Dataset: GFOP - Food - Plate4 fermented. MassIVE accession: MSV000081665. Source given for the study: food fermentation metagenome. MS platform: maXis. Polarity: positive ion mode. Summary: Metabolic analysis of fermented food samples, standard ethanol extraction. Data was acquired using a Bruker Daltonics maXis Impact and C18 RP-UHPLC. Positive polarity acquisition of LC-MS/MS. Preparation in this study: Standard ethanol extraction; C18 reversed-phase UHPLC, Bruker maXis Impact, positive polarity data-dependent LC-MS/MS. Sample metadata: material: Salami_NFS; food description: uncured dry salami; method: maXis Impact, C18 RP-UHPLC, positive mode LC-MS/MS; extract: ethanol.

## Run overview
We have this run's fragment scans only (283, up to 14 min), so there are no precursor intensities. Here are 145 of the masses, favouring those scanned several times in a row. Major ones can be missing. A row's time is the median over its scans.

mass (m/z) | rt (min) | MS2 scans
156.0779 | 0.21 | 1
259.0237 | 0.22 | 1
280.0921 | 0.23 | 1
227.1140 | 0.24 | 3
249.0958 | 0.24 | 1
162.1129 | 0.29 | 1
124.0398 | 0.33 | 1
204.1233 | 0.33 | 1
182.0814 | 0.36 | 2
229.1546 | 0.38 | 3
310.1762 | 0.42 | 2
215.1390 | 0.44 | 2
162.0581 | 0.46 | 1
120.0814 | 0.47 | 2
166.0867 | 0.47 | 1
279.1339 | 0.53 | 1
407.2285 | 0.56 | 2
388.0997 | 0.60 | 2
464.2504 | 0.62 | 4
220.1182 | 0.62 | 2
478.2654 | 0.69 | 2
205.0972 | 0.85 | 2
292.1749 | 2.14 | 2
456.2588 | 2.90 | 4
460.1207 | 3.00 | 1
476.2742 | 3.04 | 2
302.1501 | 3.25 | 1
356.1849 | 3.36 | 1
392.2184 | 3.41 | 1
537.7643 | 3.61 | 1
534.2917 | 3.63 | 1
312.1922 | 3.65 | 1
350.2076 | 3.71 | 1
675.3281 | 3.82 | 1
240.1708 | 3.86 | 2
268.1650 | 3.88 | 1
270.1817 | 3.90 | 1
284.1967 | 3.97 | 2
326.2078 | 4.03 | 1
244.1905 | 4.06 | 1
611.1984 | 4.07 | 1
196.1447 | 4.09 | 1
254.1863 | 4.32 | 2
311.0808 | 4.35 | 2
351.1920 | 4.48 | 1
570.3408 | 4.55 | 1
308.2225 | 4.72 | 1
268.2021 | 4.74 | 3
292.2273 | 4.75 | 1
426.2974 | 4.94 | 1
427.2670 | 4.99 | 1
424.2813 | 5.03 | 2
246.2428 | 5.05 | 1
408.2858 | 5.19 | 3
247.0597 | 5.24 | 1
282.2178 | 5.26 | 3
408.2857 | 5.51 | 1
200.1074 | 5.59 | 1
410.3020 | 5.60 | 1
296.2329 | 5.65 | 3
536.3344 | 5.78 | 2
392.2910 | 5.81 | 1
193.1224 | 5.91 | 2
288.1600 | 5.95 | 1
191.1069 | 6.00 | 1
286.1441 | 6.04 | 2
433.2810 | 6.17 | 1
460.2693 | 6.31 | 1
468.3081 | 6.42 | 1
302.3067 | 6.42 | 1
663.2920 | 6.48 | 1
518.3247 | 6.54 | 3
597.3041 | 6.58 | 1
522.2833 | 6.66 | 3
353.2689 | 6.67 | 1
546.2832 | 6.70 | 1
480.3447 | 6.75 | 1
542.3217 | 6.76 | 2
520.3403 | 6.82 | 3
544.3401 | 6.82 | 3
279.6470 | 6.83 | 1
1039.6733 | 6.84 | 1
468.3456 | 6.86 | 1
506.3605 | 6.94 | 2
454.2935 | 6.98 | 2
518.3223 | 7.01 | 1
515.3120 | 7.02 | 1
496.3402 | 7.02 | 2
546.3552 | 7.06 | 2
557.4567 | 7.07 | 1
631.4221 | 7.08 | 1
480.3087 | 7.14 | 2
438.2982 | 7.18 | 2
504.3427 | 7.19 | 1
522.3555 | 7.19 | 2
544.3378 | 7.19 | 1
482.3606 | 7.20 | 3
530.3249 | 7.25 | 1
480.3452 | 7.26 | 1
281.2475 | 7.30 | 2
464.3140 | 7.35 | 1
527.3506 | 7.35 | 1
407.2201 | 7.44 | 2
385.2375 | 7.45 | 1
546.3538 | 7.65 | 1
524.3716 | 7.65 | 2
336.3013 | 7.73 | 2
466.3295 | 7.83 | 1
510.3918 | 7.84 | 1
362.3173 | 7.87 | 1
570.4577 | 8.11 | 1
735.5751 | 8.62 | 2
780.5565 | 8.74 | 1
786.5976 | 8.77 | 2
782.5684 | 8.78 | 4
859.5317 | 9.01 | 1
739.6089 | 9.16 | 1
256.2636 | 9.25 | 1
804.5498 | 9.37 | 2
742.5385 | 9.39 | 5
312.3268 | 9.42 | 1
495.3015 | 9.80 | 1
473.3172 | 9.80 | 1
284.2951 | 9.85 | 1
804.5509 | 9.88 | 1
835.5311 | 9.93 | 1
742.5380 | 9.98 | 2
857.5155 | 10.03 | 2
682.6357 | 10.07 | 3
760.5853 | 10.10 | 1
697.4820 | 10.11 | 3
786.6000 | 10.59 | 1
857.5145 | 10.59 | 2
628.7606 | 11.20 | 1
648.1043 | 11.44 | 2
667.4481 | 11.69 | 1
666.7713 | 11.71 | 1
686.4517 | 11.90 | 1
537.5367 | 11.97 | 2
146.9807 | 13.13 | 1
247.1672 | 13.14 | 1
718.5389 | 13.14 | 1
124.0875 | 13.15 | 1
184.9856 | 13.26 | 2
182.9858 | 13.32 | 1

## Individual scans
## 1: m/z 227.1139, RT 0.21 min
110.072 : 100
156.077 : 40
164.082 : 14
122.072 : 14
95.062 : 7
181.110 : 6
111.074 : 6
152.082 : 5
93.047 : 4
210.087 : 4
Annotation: Neutral formula C9H14N4O3 ([M+H]+); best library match Carnosine, SMILES NCCC(O)=NC(Cc1cnc[nH]1)C(=O)O. Compound class: Organic acids and derivatives > Peptidomimetics.
Peak assignments: m/z 210.087 C9H12N3O3+ loss of NH3; m/z 181.110 C8H13N4O+ loss of CH2O2; m/z 164.082 C8H10N3O+ loss of CH5NO2; m/z 156.077 C6H10N3O2+ loss of C3H5NO; m/z 152.082 C7H10N3O+ loss of C2H5NO2; m/z 122.072 C6H8N3+ loss of C3H7NO3; m/z 110.072 C5H8N3+ histidine immonium; m/z 95.062 C5H7N2+ loss of C4H8N2O3

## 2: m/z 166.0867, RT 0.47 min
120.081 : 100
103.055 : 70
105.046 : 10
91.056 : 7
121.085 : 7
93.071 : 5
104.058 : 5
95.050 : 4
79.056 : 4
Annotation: Level 2: Phenylalanine | C9H11NO2 | [M+H]+ | NC(Cc1ccccc1)C(=O)O. Class: Organic acids and derivatives / Carboxylic acids and derivatives.
Peak assignments: m/z 120.081 C8H10N+ phenylalanine immonium; m/z 103.055 C8H7+ loss of CH5NO2; m/z 95.050 C6H7O+ loss of C3H5NO; m/z 93.071 C7H9+ (*Cc1ccccc1)

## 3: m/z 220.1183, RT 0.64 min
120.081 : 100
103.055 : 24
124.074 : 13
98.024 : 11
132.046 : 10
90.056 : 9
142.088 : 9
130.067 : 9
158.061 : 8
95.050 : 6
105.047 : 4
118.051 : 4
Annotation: Likely pantothenic acid, CC(C)(CO)C(O)C(=O)NCCC(=O)O (C9H17NO5, [M+H]+). Confidence 0.87.
Possible structures for C9H17NO5 [M+H]+ (probability): pantothenic acid, CC(C)(CO)C(O)C(=O)NCCC(=O)O 87%; other 13%
Peak assignments: m/z 132.046 C8H6NO+; m/z 120.081 C8H10N+; m/z 103.055 C8H7+; m/z 98.024 C4H4NO2+; m/z 95.050 C6H7O+; m/z 90.056 C3H8NO2+ loss of C6H10O3

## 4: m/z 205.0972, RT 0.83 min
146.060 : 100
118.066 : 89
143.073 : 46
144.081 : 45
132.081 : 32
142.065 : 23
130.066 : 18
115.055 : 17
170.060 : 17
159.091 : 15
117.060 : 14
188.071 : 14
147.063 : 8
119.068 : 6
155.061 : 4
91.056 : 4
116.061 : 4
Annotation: Putatively Tryptophan (C11H12N2O2, [M+H]+): NC(Cc1c[nH]c2ccccc12)C(=O)O. Belongs to Organoheterocyclic compounds / Indoles and derivatives.
Peak assignments: m/z 188.071 C11H10NO2+ loss of NH3; m/z 170.060 C11H8NO+ loss of H2O + NH3; m/z 159.091 C10H11N2+ tryptophan immonium; m/z 146.060 C9H8NO+ loss of C2H5NO; m/z 144.081 C10H10N+ loss of CH3NO2; m/z 143.073 C10H9N+•; m/z 142.065 C10H8N+ loss of CH5NO2; m/z 132.081 C9H10N+ (*Cc1c[nH]c2ccccc12); m/z 130.066 C9H8N+ indolylmethyl (quinolinium); m/z 118.066 C8H8N+ (*c1c[nH]c2ccccc12); m/z 115.055 C9H7+ loss of C2H6N2O2

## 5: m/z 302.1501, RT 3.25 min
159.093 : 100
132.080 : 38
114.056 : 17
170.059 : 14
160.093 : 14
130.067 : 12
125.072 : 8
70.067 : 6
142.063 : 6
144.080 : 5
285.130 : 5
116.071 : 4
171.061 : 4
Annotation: Tentatively trp-pro, NC(Cc1c[nH]c2ccccc12)C(=O)N1CCCC1C(=O)O or a related isomer (C16H19N3O3, [M+H]+). This spectrum alone may not be enough to confirm it. Confidence 0.53.
Peak assignments: m/z 159.093 C10H11N2+ loss of C6H9NO3; m/z 144.080 C10H10N+ loss of C6H10N2O3; m/z 132.080 C9H10N+ loss of C7H10N2O3; m/z 116.071 C5H10NO2+ loss of C11H10N2O; m/z 114.056 C5H8NO2+ loss of C11H12N2O

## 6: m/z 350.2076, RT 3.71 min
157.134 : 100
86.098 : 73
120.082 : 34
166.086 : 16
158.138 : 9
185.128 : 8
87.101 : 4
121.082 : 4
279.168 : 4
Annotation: [M+H]+ of C18H27N3O4; probably Ile-Ala-Phe, CCC(C)C(N)C(=O)NC(C)C(=O)NC(Cc1ccccc1)C(=O)O or a near isomer. Confidence 0.71. Class: Polypeptides.
Peak assignments: m/z 185.128 C9H17N2O2+ loss of C9H11NO2; m/z 166.086 C9H12NO2+ loss of C9H16N2O2; m/z 157.134 C8H17N2O+ loss of C10H11NO3; m/z 120.082 C8H10N+

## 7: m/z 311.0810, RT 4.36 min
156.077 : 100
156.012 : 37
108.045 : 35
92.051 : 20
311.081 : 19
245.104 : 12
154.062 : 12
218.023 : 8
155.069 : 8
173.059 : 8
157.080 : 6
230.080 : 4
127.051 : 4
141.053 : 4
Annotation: Likely Sulfadimethoxine, COc1cc(NS(=O)(=O)c2ccc(N)cc2)nc(OC)n1 (C12H14N4O4S, [M+H]+). Confidence 0.79. Class: Benzene and substituted derivatives.
Possible structures for C12H14N4O4S [M+H]+ (probability): Sulfadimethoxine, COc1cc(NS(=O)(=O)c2ccc(N)cc2)nc(OC)n1 79%; sulphamoprine, COc1cc(OC)nc(NS(=O)(=O)c2ccc(N)cc2)n1 9%; Sulfadoxine, COc1ncnc(NS(=O)(=O)c2ccc(N)cc2)c1OC 5%; other 7%
Peak assignments: m/z 311.081 precursor; m/z 245.104 C12H13N4O2+ loss of H2O2S; m/z 156.077 C6H10N3O2+ (*Nc1cc(OC)nc(OC)n1); m/z 156.012 C6H6NO2S+ (*S(=O)(=O)c1ccc(N)cc1); m/z 154.062 C6H8N3O2+ (*Nc1cc(OC)nc(OC)n1); m/z 108.045 C6H6NO+; m/z 92.051 C6H6N+ (*c1ccc(N)cc1)

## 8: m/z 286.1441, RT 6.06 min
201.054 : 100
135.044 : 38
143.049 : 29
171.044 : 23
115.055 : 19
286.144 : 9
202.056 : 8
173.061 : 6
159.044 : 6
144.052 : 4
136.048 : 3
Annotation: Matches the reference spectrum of Piperine. Formula C17H19NO3, ion [M+H]+, structure O=C(C=CC=Cc1ccc2c(c1)OCO2)N1CCCCC1. Compound class: Alkaloids and derivatives.
Peak assignments: m/z 286.144 precursor; m/z 173.061 C11H9O2+ (*C=CC=Cc1ccc2c(c1)OCO2); m/z 171.044 C11H7O2+ loss of C6H13NO; m/z 143.049 C10H7O+ loss of C7H13NO2; m/z 135.044 C8H7O2+ loss of C9H13NO; m/z 115.055 C9H7+ loss of C8H13NO3

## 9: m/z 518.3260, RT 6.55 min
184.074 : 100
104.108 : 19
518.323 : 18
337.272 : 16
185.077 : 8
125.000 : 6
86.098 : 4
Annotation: Lipid: LPC 18:3 (C26H48NO7P, [M+H]+). The chain is known only by its carbons and double bonds.
Peak assignments: m/z 518.323 precursor; m/z 184.074 C5H15NO4P+; m/z 125.000 C2H6O4P+; m/z 104.108 C5H14NO+

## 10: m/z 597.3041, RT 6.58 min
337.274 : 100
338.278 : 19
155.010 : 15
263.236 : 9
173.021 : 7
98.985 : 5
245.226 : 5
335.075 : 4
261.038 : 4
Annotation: A weak lead: LPI 18:2, C27H49O12P, [M+H]+. Confidence 0.67.
Peak assignments: m/z 337.274 C21H37O3+; m/z 335.075 C9H20O11P+; m/z 173.021 C3H10O6P+; m/z 98.985 H4O4P+

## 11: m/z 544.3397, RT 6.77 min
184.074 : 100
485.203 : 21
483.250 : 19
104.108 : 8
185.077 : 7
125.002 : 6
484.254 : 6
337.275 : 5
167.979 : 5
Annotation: [M+H]+ of LPC 20:4, C28H50NO7P (rule-based lipid annotation).
Peak assignments: m/z 337.275 C21H37O3+; m/z 184.074 C5H15NO4P+; m/z 104.108 C5H14NO+

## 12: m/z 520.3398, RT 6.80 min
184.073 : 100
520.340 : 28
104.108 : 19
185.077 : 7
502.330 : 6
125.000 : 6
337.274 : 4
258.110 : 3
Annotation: lysophosphatidylcholine; LPC 18:2; C26H50NO7P; [M+H]+.
Peak assignments: m/z 520.340 precursor; m/z 502.330 C26H49NO6P+ loss of H2O; m/z 184.073 C5H15NO4P+; m/z 125.000 C2H6O4P+; m/z 104.108 C5H14NO+

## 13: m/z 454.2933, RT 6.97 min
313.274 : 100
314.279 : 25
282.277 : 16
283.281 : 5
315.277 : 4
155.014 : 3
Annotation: Lipid: LPE 16:0 (C21H44NO7P, [M+H]+).
Peak assignments: m/z 313.274 C19H37O3+ loss of C2H8NO4P

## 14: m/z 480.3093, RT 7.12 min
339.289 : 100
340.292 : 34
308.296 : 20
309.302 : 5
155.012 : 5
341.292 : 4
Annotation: Fragments are those of a lysophosphatidylethanolamine. Mass fits LPE 18:1, C23H46NO7P, as [M+H]+.
Peak assignments: m/z 339.289 C21H39O3+ loss of C2H8NO4P; m/z 308.296 C20H38NO+ loss of C3H9O6P

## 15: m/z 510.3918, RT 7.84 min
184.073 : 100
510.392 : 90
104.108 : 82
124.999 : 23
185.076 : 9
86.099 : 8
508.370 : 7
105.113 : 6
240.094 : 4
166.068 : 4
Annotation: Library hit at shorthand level: LPC O-18:0 | C26H56NO6P | [M+H]+. Class: ether lysophosphatidylcholine.
Peak assignments: m/z 510.392 precursor; m/z 104.108 C5H14NO+

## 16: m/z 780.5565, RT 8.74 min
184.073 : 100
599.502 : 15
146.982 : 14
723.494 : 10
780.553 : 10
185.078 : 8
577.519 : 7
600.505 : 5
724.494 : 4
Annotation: Lipid PC 36:5 (C44H78NO8P, [M+H]+); chains and positions are not fixed. Confidence 0.98.
Peak assignments: m/z 780.553 precursor; m/z 577.519 C37H69O4+; m/z 184.073 C5H15NO4P+

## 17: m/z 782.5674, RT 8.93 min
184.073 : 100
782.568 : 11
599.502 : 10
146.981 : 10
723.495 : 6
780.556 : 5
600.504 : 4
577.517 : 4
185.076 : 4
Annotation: Lipid PC 34:1 (C42H82NO8P, [M+Na]+), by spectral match. (phosphatidylcholine).
Peak assignments: m/z 782.568 precursor; m/z 599.502 C37H68NaO4+ loss of C5H14NO4P; m/z 577.517 C35H70NaO4+; m/z 146.981 C2H5NaO4P+

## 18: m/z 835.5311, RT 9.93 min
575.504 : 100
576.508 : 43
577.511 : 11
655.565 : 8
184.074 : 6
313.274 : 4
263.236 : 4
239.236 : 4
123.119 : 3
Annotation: A weak lead: PI 34:2, C43H79O13P, [M+H]+. Confidence 0.63.
Peak assignments: m/z 575.504 C37H67O4+; m/z 313.274 C19H37O3+

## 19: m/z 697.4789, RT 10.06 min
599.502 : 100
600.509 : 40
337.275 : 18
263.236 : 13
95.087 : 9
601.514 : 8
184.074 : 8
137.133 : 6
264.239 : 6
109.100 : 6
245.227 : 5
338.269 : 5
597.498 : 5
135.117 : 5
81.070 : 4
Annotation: Probably PA 34:1, C37H71O8P, as [M+Na]+. This ion alone may not settle the call. Confidence 0.81.
Peak assignments: m/z 599.502 C37H68NaO4+ loss of H3PO4; m/z 337.275 C21H37O3+; m/z 263.236 C16H32NaO+; m/z 245.227 C18H29+; m/z 137.133 C10H17+; m/z 135.117 C10H15+; m/z 81.070 C6H9+

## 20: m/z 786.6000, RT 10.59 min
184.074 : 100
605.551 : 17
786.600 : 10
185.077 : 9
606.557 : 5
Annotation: Fragments are those of a phosphatidylcholine. Mass fits PC 36:2, C44H84NO8P, as [M+H]+.
Peak assignments: m/z 786.600 precursor; m/z 605.551 C39H73O4+ loss of C5H12NO4P; m/z 184.074 C5H15NO4P+

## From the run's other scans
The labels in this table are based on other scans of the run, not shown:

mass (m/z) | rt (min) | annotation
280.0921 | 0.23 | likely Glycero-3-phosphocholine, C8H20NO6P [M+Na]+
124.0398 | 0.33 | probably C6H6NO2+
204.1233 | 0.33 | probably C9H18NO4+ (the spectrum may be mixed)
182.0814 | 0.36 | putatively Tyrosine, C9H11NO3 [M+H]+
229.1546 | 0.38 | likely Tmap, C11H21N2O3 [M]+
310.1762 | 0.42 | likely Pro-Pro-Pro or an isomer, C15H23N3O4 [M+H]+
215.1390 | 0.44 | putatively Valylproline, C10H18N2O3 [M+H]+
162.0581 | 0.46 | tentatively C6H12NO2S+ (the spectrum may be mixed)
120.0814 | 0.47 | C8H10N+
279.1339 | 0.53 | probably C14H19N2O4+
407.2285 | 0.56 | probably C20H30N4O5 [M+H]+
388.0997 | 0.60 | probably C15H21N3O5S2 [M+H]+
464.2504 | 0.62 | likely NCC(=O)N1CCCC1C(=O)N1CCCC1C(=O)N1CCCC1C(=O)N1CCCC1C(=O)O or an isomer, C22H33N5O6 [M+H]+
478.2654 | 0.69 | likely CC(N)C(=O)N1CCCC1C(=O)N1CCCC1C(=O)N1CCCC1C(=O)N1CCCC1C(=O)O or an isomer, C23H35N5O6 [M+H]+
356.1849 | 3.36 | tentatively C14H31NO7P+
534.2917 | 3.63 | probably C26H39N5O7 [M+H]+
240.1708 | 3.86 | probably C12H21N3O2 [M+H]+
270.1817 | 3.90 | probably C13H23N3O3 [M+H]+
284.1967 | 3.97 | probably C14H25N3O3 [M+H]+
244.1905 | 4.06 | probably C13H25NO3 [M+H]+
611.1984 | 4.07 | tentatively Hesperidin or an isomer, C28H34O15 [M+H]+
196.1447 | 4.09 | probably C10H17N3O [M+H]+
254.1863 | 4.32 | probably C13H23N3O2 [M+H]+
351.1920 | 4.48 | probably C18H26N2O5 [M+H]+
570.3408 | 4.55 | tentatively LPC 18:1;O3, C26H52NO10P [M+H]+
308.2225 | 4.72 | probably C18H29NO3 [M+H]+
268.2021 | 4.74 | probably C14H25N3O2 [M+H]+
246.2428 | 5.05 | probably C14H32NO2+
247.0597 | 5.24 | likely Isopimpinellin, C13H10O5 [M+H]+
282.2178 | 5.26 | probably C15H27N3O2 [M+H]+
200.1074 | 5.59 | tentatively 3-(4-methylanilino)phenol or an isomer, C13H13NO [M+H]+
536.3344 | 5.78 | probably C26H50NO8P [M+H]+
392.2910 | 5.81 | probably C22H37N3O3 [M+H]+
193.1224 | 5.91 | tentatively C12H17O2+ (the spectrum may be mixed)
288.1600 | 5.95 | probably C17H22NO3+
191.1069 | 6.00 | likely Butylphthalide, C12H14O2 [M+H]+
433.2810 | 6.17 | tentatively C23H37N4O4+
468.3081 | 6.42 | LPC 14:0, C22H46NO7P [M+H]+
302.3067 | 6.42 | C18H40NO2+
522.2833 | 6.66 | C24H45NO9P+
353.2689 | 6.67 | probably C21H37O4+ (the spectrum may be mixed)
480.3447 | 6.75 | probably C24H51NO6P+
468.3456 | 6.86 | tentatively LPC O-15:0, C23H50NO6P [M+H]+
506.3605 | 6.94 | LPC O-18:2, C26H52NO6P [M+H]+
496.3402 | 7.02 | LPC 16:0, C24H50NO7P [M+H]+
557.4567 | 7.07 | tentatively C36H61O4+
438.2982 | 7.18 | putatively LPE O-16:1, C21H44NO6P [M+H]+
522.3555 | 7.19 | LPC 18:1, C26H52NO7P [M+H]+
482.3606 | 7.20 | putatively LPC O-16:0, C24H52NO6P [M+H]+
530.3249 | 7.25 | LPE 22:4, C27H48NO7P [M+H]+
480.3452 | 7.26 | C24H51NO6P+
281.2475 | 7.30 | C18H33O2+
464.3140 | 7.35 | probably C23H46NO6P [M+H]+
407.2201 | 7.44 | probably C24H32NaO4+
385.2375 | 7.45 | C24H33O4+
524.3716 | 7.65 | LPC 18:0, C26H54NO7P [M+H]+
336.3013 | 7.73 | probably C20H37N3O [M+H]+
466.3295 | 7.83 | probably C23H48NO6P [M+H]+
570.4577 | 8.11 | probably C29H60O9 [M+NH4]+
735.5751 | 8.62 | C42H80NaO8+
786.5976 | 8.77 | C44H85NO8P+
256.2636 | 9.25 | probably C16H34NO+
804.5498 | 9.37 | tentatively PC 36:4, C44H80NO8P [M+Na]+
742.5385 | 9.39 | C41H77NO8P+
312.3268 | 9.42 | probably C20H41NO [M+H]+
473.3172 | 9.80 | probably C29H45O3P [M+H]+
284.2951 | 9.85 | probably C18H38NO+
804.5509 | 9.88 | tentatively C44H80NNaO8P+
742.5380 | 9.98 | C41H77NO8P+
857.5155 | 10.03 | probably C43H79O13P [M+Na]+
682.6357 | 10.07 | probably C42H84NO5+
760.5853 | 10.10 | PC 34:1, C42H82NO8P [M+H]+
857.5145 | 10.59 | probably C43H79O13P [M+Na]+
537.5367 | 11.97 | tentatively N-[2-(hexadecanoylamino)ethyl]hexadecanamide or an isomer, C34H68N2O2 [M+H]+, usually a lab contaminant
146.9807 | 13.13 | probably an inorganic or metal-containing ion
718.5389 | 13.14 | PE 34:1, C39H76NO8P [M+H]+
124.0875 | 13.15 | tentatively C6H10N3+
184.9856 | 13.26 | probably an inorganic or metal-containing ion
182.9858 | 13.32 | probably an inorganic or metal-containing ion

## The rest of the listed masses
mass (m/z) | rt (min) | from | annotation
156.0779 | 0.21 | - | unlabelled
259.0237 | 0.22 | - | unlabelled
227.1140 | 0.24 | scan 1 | putatively Carnosine, C9H14N4O3 [M+H]+
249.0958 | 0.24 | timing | probably [M+Na]+ of the molecule that gives 227.1140 (putatively Carnosine)
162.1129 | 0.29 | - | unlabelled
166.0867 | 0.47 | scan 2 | putatively Phenylalanine, C9H11NO2 [M+H]+
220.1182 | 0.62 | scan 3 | likely pantothenic acid, C9H17NO5 [M+H]+
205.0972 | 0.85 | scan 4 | putatively Tryptophan, C11H12N2O2 [M+H]+
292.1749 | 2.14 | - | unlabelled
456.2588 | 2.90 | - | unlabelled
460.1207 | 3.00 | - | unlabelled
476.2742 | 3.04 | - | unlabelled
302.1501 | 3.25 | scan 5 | tentatively trp-pro or an isomer, C16H19N3O3 [M+H]+
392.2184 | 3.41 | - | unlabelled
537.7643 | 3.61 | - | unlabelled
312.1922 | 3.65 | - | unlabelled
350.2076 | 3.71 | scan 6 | likely Ile-Ala-Phe or an isomer, C18H27N3O4 [M+H]+
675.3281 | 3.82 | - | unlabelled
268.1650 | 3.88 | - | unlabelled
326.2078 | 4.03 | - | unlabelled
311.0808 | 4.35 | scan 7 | likely Sulfadimethoxine, C12H14N4O4S [M+H]+, often an added standard
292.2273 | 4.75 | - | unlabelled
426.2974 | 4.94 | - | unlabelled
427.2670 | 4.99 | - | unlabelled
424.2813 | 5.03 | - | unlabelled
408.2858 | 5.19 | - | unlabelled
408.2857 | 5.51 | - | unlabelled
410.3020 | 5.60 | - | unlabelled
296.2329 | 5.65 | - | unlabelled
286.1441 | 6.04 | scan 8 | putatively Piperine, C17H19NO3 [M+H]+
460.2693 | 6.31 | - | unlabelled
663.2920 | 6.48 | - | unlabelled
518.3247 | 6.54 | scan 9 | LPC 18:3, C26H48NO7P [M+H]+
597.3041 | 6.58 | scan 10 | tentatively LPI 18:2, C27H49O12P [M+H]+
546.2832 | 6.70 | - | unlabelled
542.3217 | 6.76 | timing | probably [M+Na]+ of the molecule that gives 520.3403 (LPC 18:2)
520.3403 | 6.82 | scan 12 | LPC 18:2, C26H50NO7P [M+H]+
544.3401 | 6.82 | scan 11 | LPC 20:4, C28H50NO7P [M+H]+
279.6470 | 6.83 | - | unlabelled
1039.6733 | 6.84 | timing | probably [2M+H]+ of the molecule that gives 520.3403 (LPC 18:2)
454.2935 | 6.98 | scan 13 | LPE 16:0, C21H44NO7P [M+H]+
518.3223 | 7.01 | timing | probably [M+Na]+ of the molecule that gives 496.3402 (LPC 16:0)
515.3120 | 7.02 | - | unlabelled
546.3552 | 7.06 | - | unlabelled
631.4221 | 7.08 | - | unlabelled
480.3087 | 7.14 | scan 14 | LPE 18:1, C23H46NO7P [M+H]+
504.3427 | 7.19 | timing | probably [M+Na]+ of the molecule that gives 482.3606 (putatively LPC O-16:0)
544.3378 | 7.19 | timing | probably [M+Na]+ of the molecule that gives 522.3555 (LPC 18:1)
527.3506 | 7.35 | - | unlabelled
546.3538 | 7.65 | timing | probably [M+Na]+ of the molecule that gives 524.3716 (LPC 18:0)
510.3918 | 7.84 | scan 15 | putatively LPC O-18:0, C26H56NO6P [M+H]+
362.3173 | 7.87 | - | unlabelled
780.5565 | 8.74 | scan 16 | PC 36:5, C44H78NO8P [M+H]+
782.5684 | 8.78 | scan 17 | putatively PC 34:1, C42H82NO8P [M+Na]+
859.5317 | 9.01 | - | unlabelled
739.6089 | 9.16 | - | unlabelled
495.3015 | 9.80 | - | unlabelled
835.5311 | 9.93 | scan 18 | tentatively PI 34:2, C43H79O13P [M+H]+
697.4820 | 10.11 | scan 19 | likely PA 34:1, C37H71O8P [M+Na]+
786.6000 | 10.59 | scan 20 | PC 36:2, C44H84NO8P [M+H]+
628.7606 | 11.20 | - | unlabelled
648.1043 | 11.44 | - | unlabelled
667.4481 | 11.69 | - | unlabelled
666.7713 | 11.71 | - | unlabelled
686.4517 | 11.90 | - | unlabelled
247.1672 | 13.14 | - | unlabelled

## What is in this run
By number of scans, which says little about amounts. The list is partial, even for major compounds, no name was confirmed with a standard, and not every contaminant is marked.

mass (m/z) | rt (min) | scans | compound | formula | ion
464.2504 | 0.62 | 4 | likely NCC(=O)N1CCCC1C(=O)N1CCCC1C(=O)N1CCCC1C(=O)N1CCCC1C(=O)O or an isomer | C22H33N5O6 | [M+H]+
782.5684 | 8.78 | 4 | putatively PC 34:1 | C42H82NO8P | [M+Na]+
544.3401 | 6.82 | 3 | LPC 20:4 | C28H50NO7P | [M+H]+
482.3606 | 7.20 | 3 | putatively LPC O-16:0 | C24H52NO6P | [M+H]+
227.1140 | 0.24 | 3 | putatively Carnosine | C9H14N4O3 | [M+H]+
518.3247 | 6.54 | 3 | LPC 18:3 | C26H48NO7P | [M+H]+
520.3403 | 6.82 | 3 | LPC 18:2 | C26H50NO7P | [M+H]+
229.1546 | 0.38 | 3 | likely Tmap | C11H21N2O3 | [M]+
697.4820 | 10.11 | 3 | likely PA 34:1 | C37H71O8P | [M+Na]+
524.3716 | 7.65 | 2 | LPC 18:0 | C26H54NO7P | [M+H]+
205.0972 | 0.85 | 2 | putatively Tryptophan | C11H12N2O2 | [M+H]+
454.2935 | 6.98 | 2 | LPE 16:0 | C21H44NO7P | [M+H]+
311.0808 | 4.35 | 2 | likely Sulfadimethoxine, often an added standard | C12H14N4O4S | [M+H]+
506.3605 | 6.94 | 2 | LPC O-18:2 | C26H52NO6P | [M+H]+
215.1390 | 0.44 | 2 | putatively Valylproline | C10H18N2O3 | [M+H]+
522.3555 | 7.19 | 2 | LPC 18:1 | C26H52NO7P | [M+H]+
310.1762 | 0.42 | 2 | likely Pro-Pro-Pro or an isomer | C15H23N3O4 | [M+H]+
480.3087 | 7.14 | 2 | LPE 18:1 | C23H46NO7P | [M+H]+
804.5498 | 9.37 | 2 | tentatively PC 36:4 | C44H80NO8P | [M+Na]+
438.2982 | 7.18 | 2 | putatively LPE O-16:1 | C21H44NO6P | [M+H]+
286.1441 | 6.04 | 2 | putatively Piperine | C17H19NO3 | [M+H]+
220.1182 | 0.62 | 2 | likely pantothenic acid | C9H17NO5 | [M+H]+
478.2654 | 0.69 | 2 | likely CC(N)C(=O)N1CCCC1C(=O)N1CCCC1C(=O)N1CCCC1C(=O)N1CCCC1C(=O)O or an isomer | C23H35N5O6 | [M+H]+
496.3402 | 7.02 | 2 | LPC 16:0 | C24H50NO7P | [M+H]+
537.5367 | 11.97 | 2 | tentatively N-[2-(hexadecanoylamino)ethyl]hexadecanamide or an isomer, usually a lab contaminant | C34H68N2O2 | [M+H]+
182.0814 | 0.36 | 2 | putatively Tyrosine | C9H11NO3 | [M+H]+
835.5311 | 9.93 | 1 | tentatively PI 34:2 | C43H79O13P | [M+H]+
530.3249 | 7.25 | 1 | LPE 22:4 | C27H48NO7P | [M+H]+
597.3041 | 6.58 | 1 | tentatively LPI 18:2 | C27H49O12P | [M+H]+
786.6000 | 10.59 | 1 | PC 36:2 | C44H84NO8P | [M+H]+
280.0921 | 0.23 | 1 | likely Glycero-3-phosphocholine | C8H20NO6P | [M+Na]+
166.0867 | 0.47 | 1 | putatively Phenylalanine | C9H11NO2 | [M+H]+
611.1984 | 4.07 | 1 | tentatively Hesperidin or an isomer | C28H34O15 | [M+H]+
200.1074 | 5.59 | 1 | tentatively 3-(4-methylanilino)phenol or an isomer | C13H13NO | [M+H]+
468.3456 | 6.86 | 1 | tentatively LPC O-15:0 | C23H50NO6P | [M+H]+
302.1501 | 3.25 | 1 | tentatively trp-pro or an isomer | C16H19N3O3 | [M+H]+
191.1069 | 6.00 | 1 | likely Butylphthalide | C12H14O2 | [M+H]+
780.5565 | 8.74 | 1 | PC 36:5 | C44H78NO8P | [M+H]+
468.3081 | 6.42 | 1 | LPC 14:0 | C22H46NO7P | [M+H]+
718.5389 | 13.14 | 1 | PE 34:1 | C39H76NO8P | [M+H]+
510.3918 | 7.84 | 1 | putatively LPC O-18:0 | C26H56NO6P | [M+H]+
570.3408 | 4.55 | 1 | tentatively LPC 18:1;O3 | C26H52NO10P | [M+H]+
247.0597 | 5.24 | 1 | likely Isopimpinellin | C13H10O5 | [M+H]+
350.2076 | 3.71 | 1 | likely Ile-Ala-Phe or an isomer | C18H27N3O4 | [M+H]+